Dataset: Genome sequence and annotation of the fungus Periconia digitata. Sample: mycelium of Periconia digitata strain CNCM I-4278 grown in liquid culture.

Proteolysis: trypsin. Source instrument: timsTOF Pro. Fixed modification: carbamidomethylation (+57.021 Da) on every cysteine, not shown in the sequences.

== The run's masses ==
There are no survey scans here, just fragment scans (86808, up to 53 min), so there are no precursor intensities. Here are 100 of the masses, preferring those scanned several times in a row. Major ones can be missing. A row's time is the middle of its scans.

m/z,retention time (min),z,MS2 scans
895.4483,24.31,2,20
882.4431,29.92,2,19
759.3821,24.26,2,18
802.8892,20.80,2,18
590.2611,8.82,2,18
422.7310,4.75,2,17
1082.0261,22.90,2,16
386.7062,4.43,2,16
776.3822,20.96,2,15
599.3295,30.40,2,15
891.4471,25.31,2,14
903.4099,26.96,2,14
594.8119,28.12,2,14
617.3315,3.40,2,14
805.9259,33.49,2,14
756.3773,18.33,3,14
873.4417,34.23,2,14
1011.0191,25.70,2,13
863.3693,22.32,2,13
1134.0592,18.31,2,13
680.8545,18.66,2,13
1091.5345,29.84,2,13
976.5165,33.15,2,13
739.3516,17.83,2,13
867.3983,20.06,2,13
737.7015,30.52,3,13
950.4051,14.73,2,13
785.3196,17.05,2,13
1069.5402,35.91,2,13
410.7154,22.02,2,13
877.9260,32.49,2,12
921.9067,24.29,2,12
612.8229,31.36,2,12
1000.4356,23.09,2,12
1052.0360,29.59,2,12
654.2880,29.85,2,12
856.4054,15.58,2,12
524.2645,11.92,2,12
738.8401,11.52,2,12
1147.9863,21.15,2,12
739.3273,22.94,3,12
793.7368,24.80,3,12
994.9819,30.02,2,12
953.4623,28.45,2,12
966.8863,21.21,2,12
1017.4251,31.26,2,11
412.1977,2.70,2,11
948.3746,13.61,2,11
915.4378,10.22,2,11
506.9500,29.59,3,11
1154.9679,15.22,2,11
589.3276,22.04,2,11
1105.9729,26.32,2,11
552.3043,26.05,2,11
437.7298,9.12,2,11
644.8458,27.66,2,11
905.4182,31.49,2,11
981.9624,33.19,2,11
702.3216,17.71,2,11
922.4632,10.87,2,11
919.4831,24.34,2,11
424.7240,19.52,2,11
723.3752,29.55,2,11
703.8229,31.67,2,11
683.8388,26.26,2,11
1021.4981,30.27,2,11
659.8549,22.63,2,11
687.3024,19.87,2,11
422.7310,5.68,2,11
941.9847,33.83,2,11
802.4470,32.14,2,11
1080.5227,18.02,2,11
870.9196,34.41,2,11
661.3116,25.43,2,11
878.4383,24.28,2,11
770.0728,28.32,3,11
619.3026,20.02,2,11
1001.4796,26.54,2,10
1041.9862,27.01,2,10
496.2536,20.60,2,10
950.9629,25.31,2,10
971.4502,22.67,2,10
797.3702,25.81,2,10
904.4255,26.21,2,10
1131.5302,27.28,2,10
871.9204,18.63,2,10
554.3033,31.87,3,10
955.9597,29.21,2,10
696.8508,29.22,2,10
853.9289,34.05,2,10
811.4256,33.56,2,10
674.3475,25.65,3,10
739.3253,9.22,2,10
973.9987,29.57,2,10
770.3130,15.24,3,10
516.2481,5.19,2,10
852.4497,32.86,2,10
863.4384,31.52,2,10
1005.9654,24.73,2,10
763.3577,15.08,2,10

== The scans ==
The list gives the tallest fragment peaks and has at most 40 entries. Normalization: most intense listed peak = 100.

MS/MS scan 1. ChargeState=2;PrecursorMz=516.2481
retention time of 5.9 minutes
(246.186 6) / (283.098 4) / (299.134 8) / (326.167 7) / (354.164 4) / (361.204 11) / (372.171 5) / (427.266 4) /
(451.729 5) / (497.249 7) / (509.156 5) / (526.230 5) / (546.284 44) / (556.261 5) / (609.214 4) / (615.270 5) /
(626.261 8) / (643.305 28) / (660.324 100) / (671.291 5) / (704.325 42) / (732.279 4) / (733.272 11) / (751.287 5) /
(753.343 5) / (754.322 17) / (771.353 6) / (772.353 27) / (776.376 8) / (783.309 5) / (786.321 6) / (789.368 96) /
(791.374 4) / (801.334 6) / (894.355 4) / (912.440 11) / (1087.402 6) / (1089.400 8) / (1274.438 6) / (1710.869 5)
Ranking:
* ELENGQDVK (0.99)
Source protein: Cytochrome b-c1 complex subunit 2, mitochondrial (PDIGIT_LOCUS4020, A0A9W4U9T1)
Marked peaks: 660.324 (y6), 789.368 (y7), 546.284 (y5), 643.305 (y6-NH3), 772.353 (y7-NH3), 361.204 (y3), 771.353 (y7-H2O), 786.321 (b7), 671.291 (b6), 372.171 (b3), 451.729 (y8++), 354.164 (b3-H2O)

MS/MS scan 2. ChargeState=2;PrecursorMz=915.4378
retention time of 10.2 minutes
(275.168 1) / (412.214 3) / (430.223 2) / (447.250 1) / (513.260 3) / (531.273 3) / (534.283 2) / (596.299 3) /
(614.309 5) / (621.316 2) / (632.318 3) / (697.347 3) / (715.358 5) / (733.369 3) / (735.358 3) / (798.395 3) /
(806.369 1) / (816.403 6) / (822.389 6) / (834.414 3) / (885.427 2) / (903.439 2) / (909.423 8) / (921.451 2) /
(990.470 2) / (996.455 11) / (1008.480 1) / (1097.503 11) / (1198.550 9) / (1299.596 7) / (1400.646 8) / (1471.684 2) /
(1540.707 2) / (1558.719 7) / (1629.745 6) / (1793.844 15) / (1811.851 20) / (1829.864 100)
Ranking:
* SLASATTTTSSSNSSTAAGK (0.99)
Source protein: Copper transport protein (PDIGIT_LOCUS8110, A0A9W4UFH1)
Marked peaks: 1829.864 (precursor), 996.455 (y11), 1097.503 (y12), 1198.550 (y13), 909.423 (y10), 1400.646 (y15), 1299.596 (y14), 1558.719 (y17), 1629.745 (y18), 822.389 (y9), 816.403 (b9-H2O), 715.358 (b8-H2O), 614.309 (b7-H2O), 733.369 (b8), 531.273 (b6), 735.358 (y8), 632.318 (b7), 513.260 (b6-H2O), 834.414 (b9), 412.214 (b5-H2O), 903.439 (b10-H2O), 1471.684 (y16), 621.316 (y7), 921.451 (b10), 430.223 (b5), 1540.707 (y17-H2O), 990.470 (b11-H2O), 534.283 (y6), 275.168 (y3), 447.250 (y5), 806.369 (y18-H2O++), 1008.480 (b11)

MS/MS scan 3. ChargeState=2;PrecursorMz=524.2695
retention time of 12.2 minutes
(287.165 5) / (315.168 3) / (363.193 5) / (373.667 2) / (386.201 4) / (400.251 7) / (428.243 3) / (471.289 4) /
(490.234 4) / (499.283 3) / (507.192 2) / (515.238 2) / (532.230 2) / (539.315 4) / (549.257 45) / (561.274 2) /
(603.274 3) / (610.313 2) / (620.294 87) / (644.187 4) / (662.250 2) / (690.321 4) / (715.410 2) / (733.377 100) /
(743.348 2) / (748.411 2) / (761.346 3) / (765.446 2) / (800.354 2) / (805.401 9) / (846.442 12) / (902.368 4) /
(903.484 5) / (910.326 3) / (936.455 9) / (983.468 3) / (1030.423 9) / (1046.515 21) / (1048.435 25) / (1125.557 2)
Ranking:
* GSGLIAGETSR (0.99)
Source protein: Acetyl-CoA carboxylase (PDIGIT_LOCUS14236, A0A9W4UQD9)
Marked peaks: 733.377 (y7), 620.294 (y6), 549.257 (y5), 400.251 (a5), 363.193 (y3), 903.484 (y9), 471.289 (a6), 428.243 (b5), 315.168 (b4), 499.283 (b6), 603.274 (y6-NH3), 532.230 (y5-NH3)

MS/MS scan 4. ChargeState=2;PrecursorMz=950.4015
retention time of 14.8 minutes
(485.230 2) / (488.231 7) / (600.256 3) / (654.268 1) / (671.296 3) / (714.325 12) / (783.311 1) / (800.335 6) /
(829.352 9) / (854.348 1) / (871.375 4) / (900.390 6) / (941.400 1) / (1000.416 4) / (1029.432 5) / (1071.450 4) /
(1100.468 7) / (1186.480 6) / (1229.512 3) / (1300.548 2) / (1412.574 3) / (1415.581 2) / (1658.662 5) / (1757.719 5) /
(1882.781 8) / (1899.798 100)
Ranking:
* AAVNEDAEAEADPEPEDK (0.99)
Source protein: Hyaluronan/mRNA-binding protein domain-containing protein (PDIGIT_LOCUS6114, A0A9W4XIP1)
Marked peaks: 1899.798 (precursor), 714.325 (y6), 829.352 (y7), 488.231 (y4), 1100.468 (y10), 1186.480 (b12), 800.335 (b8), 900.390 (y8), 1029.432 (y9), 1658.662 (y15), 1757.719 (y16), 1000.416 (b10), 871.375 (b9), 1071.450 (b11), 1229.512 (y11), 671.296 (b7), 1412.574 (b14), 600.256 (b6), 1415.581 (y13), 1300.548 (y12), 485.230 (b5), 783.311 (b8-NH3), 941.400 (precursor-H2O++), 654.268 (b7-NH3), 854.348 (b9-NH3)

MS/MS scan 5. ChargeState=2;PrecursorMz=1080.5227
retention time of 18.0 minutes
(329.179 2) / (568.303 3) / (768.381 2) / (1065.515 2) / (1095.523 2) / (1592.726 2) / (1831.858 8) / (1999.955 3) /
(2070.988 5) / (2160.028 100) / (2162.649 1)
Ranking:
* APAAEAEKPAEPAEETPAAPAAA (0.90)
Source protein: 14-3-3 domain-containing protein (PDIGIT_LOCUS14638, A0A9W4UV05)
Marked peaks: 2160.028 (precursor), 1831.858 (b19), 2070.988 (b22), 568.303 (y7), 1999.955 (b21), 1065.515 (b11), 1592.726 (b16), 329.179 (y4), 1095.523 (y12), 768.381 (b8)

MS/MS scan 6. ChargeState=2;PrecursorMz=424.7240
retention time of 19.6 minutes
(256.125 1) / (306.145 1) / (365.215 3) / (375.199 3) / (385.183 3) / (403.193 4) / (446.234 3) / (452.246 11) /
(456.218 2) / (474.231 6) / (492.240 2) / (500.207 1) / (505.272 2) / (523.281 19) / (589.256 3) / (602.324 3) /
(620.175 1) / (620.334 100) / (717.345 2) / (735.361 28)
Ranking:
* IDPASFAK (0.99)
Source protein: Mitochondrial outer membrane protein porin (PDIGIT_LOCUS11759, A0A9W4XNQ1)
Marked peaks: 620.334 (y6), 735.361 (y7), 523.281 (y5), 452.246 (y4), 474.231 (int(PASFA)), 403.193 (int(PASF)), 602.324 (y6-H2O), 365.215 (y3), 717.345 (y7-H2O), 505.272 (y5-H2O), 256.125 (int(PAS))

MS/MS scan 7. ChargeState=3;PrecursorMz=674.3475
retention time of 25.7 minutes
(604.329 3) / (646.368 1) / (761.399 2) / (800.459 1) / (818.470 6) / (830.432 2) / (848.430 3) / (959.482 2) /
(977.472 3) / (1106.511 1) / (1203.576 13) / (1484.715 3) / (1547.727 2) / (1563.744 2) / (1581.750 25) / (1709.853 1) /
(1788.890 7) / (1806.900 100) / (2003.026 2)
Ranking:
* TIPKPPPSPEESDLASDLK (0.99)
Source protein: Uncharacterized protein (PDIGIT_LOCUS13216, A0A9W4UTH9)
Marked peaks: 1806.900 (y17), 1581.750 (y15), 1203.576 (y11), 1788.890 (y17-H2O), 818.470 (b8), 848.430 (y8), 977.472 (y9), 1484.715 (y14), 830.432 (y8-H2O), 761.399 (y7), 1563.744 (y15-H2O), 1709.853 (y16), 646.368 (y6), 800.459 (b8-H2O), 1106.511 (y10)

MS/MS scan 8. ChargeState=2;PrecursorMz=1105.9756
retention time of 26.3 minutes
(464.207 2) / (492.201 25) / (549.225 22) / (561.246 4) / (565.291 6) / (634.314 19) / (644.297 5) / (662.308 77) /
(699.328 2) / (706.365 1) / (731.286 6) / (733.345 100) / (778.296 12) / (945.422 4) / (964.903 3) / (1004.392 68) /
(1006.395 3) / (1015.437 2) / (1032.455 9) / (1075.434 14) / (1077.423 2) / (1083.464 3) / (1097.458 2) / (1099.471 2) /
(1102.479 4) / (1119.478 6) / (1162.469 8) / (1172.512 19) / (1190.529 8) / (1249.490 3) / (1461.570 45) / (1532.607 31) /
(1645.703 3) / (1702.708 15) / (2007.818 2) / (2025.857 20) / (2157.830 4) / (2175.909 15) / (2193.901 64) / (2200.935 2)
Ranking:
* QGPPEGIAPDSSAPEGCDDSPK (0.99)
Source protein: Cell wall mannoprotein PIR1-like C-terminal domain-containing protein (PDIGIT_LOCUS14447, A0A9W4XRT4)
Marked peaks: 733.345 (b8-NH3), 662.308 (b7-NH3), 1004.392 (y9), 1461.570 (y14), 1532.607 (y15), 492.201 (b5-NH3), 549.225 (b6-NH3), 2025.857 (y20), 1702.708 (y17), 1075.434 (y10), 778.296 (y7), 1032.455 (b11-NH3), 1162.469 (y11), 1190.529 (b13-NH3), 565.291 (int(PPEGIA)), 731.286 (y14++), 1119.478 (b12-NH3), 561.246 (y5), 945.422 (b10-NH3), 964.903 (y19++), 1645.703 (y16), 1249.490 (y12), 2007.818 (y20-H2O), 1097.458 (precursor-NH3++)

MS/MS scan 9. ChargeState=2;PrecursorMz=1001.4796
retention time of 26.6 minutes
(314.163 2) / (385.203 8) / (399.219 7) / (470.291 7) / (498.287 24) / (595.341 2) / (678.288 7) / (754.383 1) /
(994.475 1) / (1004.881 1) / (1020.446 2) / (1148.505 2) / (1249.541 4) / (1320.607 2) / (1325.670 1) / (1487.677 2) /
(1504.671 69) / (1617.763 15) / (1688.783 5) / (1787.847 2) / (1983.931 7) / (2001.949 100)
Ranking:
* VDVALPSATQNEVSEDEAK (0.99)
Source protein: Glutamate dehydrogenase (PDIGIT_LOCUS11818, A0A9W4UM32)
Marked peaks: 2001.949 (precursor), 1504.671 (y14), 498.287 (b5), 1617.763 (y15), 385.203 (b4), 470.291 (a5), 399.219 (int(DVAL)), 678.288 (y6), 1688.783 (y16), 1249.541 (y11), 1787.847 (y17), 1148.505 (y10), 314.163 (b3), 1320.607 (y12), 1020.446 (y9), 595.341 (b6)

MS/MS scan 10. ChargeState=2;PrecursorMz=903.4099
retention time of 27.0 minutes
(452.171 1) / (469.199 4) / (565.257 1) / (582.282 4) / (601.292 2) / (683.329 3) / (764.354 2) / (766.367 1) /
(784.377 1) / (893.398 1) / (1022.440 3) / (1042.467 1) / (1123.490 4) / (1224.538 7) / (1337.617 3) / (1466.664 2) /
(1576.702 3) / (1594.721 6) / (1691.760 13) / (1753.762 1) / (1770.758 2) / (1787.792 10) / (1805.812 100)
Ranking:
* NPQEITTEEYGSFYK (0.99)
Source protein: Histidine kinase/HSP90-like ATPase domain-containing protein (PDIGIT_LOCUS8746, A0A9W4XS87)
Marked peaks: 1805.812 (precursor), 1691.760 (y14), 1224.538 (y10), 1594.721 (y13), 582.282 (b5), 469.199 (b4), 1123.490 (y9), 1337.617 (y11), 683.329 (b6), 1022.440 (y8), 1576.702 (y13-H2O), 764.354 (y6), 601.292 (y5), 1466.664 (y12), 452.171 (b4-NH3), 893.398 (y7), 565.257 (b5-NH3), 1042.467 (b9), 784.377 (b7), 766.367 (b7-H2O)

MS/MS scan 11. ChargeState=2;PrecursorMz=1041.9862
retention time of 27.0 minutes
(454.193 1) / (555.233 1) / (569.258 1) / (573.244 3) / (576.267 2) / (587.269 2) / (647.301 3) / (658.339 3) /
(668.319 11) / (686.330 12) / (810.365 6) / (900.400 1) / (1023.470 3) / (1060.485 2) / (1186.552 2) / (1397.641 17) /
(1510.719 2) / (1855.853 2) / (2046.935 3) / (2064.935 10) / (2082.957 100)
Ranking:
* GAVDETLPNYGGVYAGNGSNK (0.90)
Source protein: Pyruvate decarboxylase (PDIGIT_LOCUS11556, A0A9W4UQC2)
Marked peaks: 2082.957 (precursor), 1397.641 (y14), 686.330 (b7), 668.319 (b7-H2O), 810.365 (y8), 1023.470 (y11), 647.301 (y7), 573.244 (b6), 658.339 (a7), 1510.719 (y15), 1060.485 (b10), 576.267 (y6), 1186.552 (y12), 1855.853 (y18), 555.233 (b6-H2O), 454.193 (b5-H2O)

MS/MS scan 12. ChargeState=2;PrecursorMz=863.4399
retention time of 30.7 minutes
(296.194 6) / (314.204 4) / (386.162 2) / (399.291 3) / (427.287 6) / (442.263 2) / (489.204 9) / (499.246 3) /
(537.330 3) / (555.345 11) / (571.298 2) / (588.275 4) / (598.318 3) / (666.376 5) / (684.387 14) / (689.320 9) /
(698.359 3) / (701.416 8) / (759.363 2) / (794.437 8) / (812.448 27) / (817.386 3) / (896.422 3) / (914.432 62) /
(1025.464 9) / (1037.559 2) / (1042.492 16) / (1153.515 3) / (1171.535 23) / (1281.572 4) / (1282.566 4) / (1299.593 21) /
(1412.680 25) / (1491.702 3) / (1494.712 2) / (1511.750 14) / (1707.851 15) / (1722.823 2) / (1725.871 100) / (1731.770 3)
Ranking:
* LTVLQEQPQTVDFAH (0.99)
Source protein: ATP synthase subunit d, mitochondrial (PDIGIT_LOCUS1398, A0A9W4XE41)
Marked peaks: 1725.871 (precursor), 914.432 (y8), 812.448 (b7), 1412.680 (y12), 1171.535 (y10), 1299.593 (y11), 1042.492 (y9), 1511.750 (y13), 684.387 (b6), 555.345 (b5), 689.320 (y6), 489.204 (y4), 1025.464 (y9-NH3), 794.437 (b7-H2O), 296.194 (b3-H2O), 427.287 (b4), 666.376 (b6-H2O), 588.275 (y5), 1282.566 (y11-NH3), 1281.572 (y11-H2O), 314.204 (b3), 537.330 (b5-H2O), 1153.515 (y10-H2O), 499.246 (int(LQEQ)), 896.422 (y8-H2O), 817.386 (y7), 1494.712 (y13-NH3), 442.263 (int(TVLQ)), 1037.559 (b9)

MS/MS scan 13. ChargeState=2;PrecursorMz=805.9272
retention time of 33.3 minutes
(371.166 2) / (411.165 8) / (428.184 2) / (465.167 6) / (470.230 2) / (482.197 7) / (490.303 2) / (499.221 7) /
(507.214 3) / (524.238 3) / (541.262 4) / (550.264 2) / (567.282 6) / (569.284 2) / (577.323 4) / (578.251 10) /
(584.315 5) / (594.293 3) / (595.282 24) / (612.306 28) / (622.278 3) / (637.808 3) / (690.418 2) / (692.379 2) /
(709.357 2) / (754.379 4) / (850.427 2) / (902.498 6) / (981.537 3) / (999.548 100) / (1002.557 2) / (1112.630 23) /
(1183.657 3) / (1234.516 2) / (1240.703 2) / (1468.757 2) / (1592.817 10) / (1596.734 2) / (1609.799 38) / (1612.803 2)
Ranking:
* AANNGALPPDLSLMVK (0.99)
Source protein: quinol--cytochrome-c reductase (PDIGIT_LOCUS14914, A0A9W4UUI3)
Marked peaks: 999.548 (y9), 612.306 (b7), 595.282 (b7-NH3), 1112.630 (y10), 411.165 (b5-NH3), 499.221 (b6), 482.197 (b6-NH3), 902.498 (y8), 584.315 (a7), 1183.657 (y11), 594.293 (b7-H2O), 981.537 (y9-H2O), 371.166 (b4), 709.357 (b8), 428.184 (b5), 1468.757 (y14), 1240.703 (y12), 690.418 (y6), 490.303 (y4)

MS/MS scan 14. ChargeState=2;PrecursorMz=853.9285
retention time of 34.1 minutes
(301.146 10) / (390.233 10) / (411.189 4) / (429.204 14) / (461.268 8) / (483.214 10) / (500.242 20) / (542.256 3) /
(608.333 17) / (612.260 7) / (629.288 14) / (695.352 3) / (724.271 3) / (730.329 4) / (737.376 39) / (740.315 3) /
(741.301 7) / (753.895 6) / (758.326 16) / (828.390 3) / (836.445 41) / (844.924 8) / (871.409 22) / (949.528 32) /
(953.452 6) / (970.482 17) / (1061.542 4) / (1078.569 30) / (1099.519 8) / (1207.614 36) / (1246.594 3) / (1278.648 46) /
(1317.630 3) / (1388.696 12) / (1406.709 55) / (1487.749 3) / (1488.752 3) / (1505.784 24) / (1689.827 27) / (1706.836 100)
Ranking:
* SNVQAEELVEFASGVK (0.99)
Source protein: ATP synthase subunit alpha (PDIGIT_LOCUS2153, A0A9W4U388)
Marked peaks: 1706.836 (precursor), 1406.709 (y13), 1278.648 (y12), 836.445 (y8), 737.376 (y7), 1207.614 (y11), 949.528 (y9), 1078.569 (y10), 1505.784 (y14), 871.409 (b8), 500.242 (b5), 970.482 (b9), 608.333 (y6), 758.326 (b7), 629.288 (b6), 429.204 (b4), 1388.696 (y13-H2O), 390.233 (y4), 483.214 (b5-NH3), 301.146 (b3), 1099.519 (b10), 461.268 (y5), 844.924 (precursor-H2O++), 612.260 (b6-NH3), 741.301 (b7-NH3), 953.452 (b9-NH3), 730.329 (a7), 1061.542 (y10-NH3), 411.189 (b4-H2O), 1488.752 (y14-NH3), 695.352 (y13-NH3++), 1487.749 (y14-H2O), 1317.630 (b12), 740.315 (b7-H2O), 1246.594 (b11)

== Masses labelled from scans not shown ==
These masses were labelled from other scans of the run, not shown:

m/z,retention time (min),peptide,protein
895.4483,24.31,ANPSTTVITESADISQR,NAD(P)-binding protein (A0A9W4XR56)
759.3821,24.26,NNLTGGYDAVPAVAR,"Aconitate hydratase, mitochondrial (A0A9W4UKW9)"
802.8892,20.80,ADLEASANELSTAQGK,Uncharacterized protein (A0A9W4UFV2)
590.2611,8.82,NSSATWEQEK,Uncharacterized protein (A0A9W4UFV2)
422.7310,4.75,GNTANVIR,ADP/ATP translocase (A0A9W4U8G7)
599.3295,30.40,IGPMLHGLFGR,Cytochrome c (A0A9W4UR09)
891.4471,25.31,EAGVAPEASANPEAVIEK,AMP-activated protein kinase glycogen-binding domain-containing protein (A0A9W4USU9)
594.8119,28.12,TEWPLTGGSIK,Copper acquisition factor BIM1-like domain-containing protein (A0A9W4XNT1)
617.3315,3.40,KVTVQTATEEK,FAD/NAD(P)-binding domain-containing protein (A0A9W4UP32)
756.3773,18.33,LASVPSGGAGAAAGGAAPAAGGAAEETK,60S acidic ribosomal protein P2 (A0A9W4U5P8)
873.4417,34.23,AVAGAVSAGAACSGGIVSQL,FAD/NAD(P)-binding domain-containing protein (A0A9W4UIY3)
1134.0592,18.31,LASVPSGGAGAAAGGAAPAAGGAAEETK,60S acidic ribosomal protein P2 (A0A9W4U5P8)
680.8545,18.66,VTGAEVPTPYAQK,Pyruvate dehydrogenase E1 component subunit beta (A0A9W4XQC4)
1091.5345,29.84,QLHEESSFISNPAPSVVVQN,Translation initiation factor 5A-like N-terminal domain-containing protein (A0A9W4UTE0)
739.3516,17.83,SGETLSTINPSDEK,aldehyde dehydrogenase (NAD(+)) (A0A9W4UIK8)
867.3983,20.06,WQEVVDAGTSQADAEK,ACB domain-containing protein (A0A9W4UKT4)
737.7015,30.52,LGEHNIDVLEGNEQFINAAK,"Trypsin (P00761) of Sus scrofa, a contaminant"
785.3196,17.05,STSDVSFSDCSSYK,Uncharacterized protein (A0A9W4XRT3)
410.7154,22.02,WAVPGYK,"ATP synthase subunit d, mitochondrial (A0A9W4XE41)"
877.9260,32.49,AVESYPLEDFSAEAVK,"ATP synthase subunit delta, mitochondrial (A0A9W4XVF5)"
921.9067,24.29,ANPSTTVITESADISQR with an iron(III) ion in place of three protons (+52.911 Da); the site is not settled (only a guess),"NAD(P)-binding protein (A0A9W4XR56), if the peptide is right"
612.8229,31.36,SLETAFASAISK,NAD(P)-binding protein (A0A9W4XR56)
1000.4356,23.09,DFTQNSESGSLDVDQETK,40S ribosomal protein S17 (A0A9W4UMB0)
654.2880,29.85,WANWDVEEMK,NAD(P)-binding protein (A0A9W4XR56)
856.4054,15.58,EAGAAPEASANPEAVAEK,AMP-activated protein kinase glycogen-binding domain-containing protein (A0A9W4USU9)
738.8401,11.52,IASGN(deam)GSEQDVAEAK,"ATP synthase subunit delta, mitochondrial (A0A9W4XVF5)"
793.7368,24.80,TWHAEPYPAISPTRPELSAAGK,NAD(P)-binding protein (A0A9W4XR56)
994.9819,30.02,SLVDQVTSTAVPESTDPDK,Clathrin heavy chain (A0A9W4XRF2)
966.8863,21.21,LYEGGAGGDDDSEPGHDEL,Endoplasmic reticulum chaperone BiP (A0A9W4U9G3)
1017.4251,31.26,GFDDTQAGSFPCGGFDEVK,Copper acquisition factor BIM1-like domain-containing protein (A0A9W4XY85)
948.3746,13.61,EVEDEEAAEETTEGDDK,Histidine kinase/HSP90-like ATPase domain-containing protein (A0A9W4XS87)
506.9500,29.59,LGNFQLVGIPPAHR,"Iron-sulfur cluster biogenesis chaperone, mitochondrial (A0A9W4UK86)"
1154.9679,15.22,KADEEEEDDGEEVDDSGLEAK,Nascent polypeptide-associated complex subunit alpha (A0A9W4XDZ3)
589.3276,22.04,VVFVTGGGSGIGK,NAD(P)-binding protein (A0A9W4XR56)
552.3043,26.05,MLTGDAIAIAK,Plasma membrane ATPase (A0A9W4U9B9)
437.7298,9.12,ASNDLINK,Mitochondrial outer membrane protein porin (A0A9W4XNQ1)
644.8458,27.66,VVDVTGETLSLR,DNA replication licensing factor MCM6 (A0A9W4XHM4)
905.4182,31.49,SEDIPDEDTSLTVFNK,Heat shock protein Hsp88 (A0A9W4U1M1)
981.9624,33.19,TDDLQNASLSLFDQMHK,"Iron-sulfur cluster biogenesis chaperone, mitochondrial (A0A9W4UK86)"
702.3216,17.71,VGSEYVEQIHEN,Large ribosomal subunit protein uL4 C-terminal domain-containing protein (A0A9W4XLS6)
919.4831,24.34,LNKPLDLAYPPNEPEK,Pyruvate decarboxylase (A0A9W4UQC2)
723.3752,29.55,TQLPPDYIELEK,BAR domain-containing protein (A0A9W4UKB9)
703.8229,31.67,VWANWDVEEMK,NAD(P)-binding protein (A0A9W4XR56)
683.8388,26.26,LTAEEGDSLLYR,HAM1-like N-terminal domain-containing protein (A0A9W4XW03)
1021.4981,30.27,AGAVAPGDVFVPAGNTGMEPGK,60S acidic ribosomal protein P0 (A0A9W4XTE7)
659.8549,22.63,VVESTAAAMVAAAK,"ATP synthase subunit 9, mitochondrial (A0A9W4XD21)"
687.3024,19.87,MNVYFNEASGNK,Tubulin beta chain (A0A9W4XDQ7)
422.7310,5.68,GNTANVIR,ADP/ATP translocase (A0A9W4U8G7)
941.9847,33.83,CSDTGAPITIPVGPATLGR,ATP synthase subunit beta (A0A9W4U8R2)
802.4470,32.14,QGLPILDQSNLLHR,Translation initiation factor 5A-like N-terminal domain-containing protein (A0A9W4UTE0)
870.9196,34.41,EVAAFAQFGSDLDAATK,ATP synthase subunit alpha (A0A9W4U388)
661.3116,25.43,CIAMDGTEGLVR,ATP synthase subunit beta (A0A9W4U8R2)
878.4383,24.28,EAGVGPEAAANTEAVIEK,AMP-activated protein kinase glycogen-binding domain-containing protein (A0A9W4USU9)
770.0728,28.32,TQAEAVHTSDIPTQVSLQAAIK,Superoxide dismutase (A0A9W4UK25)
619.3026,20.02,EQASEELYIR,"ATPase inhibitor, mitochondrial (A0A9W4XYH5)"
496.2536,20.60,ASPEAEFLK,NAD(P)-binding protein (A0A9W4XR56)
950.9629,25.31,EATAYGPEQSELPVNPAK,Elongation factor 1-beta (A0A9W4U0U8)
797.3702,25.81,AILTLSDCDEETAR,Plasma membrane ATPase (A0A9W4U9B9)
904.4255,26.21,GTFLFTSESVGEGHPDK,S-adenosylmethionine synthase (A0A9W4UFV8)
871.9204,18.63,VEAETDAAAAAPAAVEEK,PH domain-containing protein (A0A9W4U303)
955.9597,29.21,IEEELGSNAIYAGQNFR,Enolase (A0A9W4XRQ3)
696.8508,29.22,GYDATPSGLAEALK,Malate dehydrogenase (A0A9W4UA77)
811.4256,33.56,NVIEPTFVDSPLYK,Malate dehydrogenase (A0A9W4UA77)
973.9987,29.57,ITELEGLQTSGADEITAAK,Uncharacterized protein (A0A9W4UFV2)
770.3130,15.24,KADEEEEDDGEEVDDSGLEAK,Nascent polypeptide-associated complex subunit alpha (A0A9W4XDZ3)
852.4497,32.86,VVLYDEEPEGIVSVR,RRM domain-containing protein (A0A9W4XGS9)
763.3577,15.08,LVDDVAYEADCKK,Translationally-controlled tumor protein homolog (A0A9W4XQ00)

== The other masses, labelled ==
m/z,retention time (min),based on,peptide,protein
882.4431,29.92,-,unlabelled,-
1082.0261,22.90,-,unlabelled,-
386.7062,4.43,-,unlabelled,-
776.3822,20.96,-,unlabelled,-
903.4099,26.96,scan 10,NPQEITTEEYGSFYK,Histidine kinase/HSP90-like ATPase domain-containing protein (A0A9W4XS87)
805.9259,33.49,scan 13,AANNGALPPDLSLMVK,quinol--cytochrome-c reductase (A0A9W4UUI3)
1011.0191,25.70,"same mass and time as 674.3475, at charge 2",TIPKPPPSPEESDLASDLK,Uncharacterized protein (A0A9W4UTH9)
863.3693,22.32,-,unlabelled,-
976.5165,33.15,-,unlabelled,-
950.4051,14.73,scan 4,AAVNEDAEAEADPEPEDK,Hyaluronan/mRNA-binding protein domain-containing protein (A0A9W4XIP1)
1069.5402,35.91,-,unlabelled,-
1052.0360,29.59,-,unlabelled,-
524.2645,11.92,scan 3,GSGLIAGETSR,Acetyl-CoA carboxylase (A0A9W4UQD9)
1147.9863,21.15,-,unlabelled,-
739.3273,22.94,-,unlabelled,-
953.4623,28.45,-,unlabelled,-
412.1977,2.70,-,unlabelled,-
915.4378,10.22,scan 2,SLASATTTTSSSNSSTAAGK,Copper transport protein (A0A9W4UFH1)
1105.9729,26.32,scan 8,QGPPEGIAPDSSAPEGCDDSPK,Cell wall mannoprotein PIR1-like C-terminal domain-containing protein (A0A9W4XRT4)
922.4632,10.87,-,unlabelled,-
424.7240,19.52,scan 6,IDPASFAK,Mitochondrial outer membrane protein porin (A0A9W4XNQ1)
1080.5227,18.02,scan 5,APAAEAEKPAEPAEETPAAPAAA,14-3-3 domain-containing protein (A0A9W4UV05)
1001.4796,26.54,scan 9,VDVALPSATQNEVSEDEAK,Glutamate dehydrogenase (A0A9W4UM32)
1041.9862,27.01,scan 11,GAVDETLPNYGGVYAGNGSNK,Pyruvate decarboxylase (A0A9W4UQC2)
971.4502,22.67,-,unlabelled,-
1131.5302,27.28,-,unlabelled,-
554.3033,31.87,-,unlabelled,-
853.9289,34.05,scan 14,SNVQAEELVEFASGVK,ATP synthase subunit alpha (A0A9W4U388)
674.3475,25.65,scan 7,TIPKPPPSPEESDLASDLK,Uncharacterized protein (A0A9W4UTH9)
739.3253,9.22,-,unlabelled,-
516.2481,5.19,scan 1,ELENGQDVK,"Cytochrome b-c1 complex subunit 2, mitochondrial (A0A9W4U9T1)"
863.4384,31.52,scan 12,LTVLQEQPQTVDFAH,"ATP synthase subunit d, mitochondrial (A0A9W4XE41)"
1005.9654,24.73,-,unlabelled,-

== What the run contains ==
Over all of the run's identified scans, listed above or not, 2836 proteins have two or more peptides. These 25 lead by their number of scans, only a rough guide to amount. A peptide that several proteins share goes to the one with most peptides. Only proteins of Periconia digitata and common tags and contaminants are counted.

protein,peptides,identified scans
"Uncharacterized protein (PDIGIT_LOCUS7175, A0A9W4UFV2)",108,423
"PH domain-containing protein (PDIGIT_LOCUS1095, A0A9W4U303)",68,345
"ATP synthase subunit beta (PDIGIT_LOCUS4140, A0A9W4U8R2)",89,324
"NAD(P)-binding protein (PDIGIT_LOCUS2719, A0A9W4XR56)",74,275
"AMP-activated protein kinase glycogen-binding domain-containing protein (PDIGIT_LOCUS15635, A0A9W4USU9)",82,267
"Heat shock protein 70 (PDIGIT_LOCUS3499, A0A9W4XRU6)",66,231
"Plasma membrane ATPase (PDIGIT_LOCUS4221, A0A9W4U9B9)",70,224
"Histidine kinase/HSP90-like ATPase domain-containing protein (PDIGIT_LOCUS8746, A0A9W4XS87)",67,206
"ATP synthase subunit alpha (PDIGIT_LOCUS2153, A0A9W4U388)",70,205
"ADP/ATP translocase (PDIGIT_LOCUS3987, A0A9W4U8G7)",42,189
"Iron-sulfur cluster biogenesis chaperone, mitochondrial (PDIGIT_LOCUS10318, A0A9W4UK86)",50,181
"Pyruvate carboxylase (PDIGIT_LOCUS14674, A0A9W4UVI6)",79,164
"Elongation factor 2 (PDIGIT_LOCUS278, A0A9W4XJB9)",66,155
"Translation initiation factor 5A-like N-terminal domain-containing protein (PDIGIT_LOCUS13997, A0A9W4UTE0)",39,155
"Pyruvate decarboxylase (PDIGIT_LOCUS11556, A0A9W4UQC2)",53,141
"Elongation factor 1-alpha (PDIGIT_LOCUS6893, A0A9W4XJF6)",41,141
"Cell division control protein 48 (PDIGIT_LOCUS14113, A0A9W4XYZ5)",63,136
"FAD/NAD(P)-binding domain-containing protein (PDIGIT_LOCUS12401, A0A9W4UP32)",43,136
"Transaldolase (PDIGIT_LOCUS14027, A0A9W4UTG1)",41,125
"Catalase-peroxidase (katG, A0A9W4U6S2)",47,124
"Endoplasmic reticulum chaperone BiP (PDIGIT_LOCUS5104, A0A9W4U9G3)",46,120
"Mitochondrial outer membrane protein porin (PDIGIT_LOCUS11759, A0A9W4XNQ1)",31,114
"Uncharacterized protein (PDIGIT_LOCUS4824, A0A9W4XNP3)",73,113
"non-chaperonin molecular chaperone ATPase (PDIGIT_LOCUS2044, A0A9W4U319)",45,112
"6-phosphogluconate dehydrogenase, decarboxylating (PDIGIT_LOCUS8259, A0A9W4XRT0)",32,112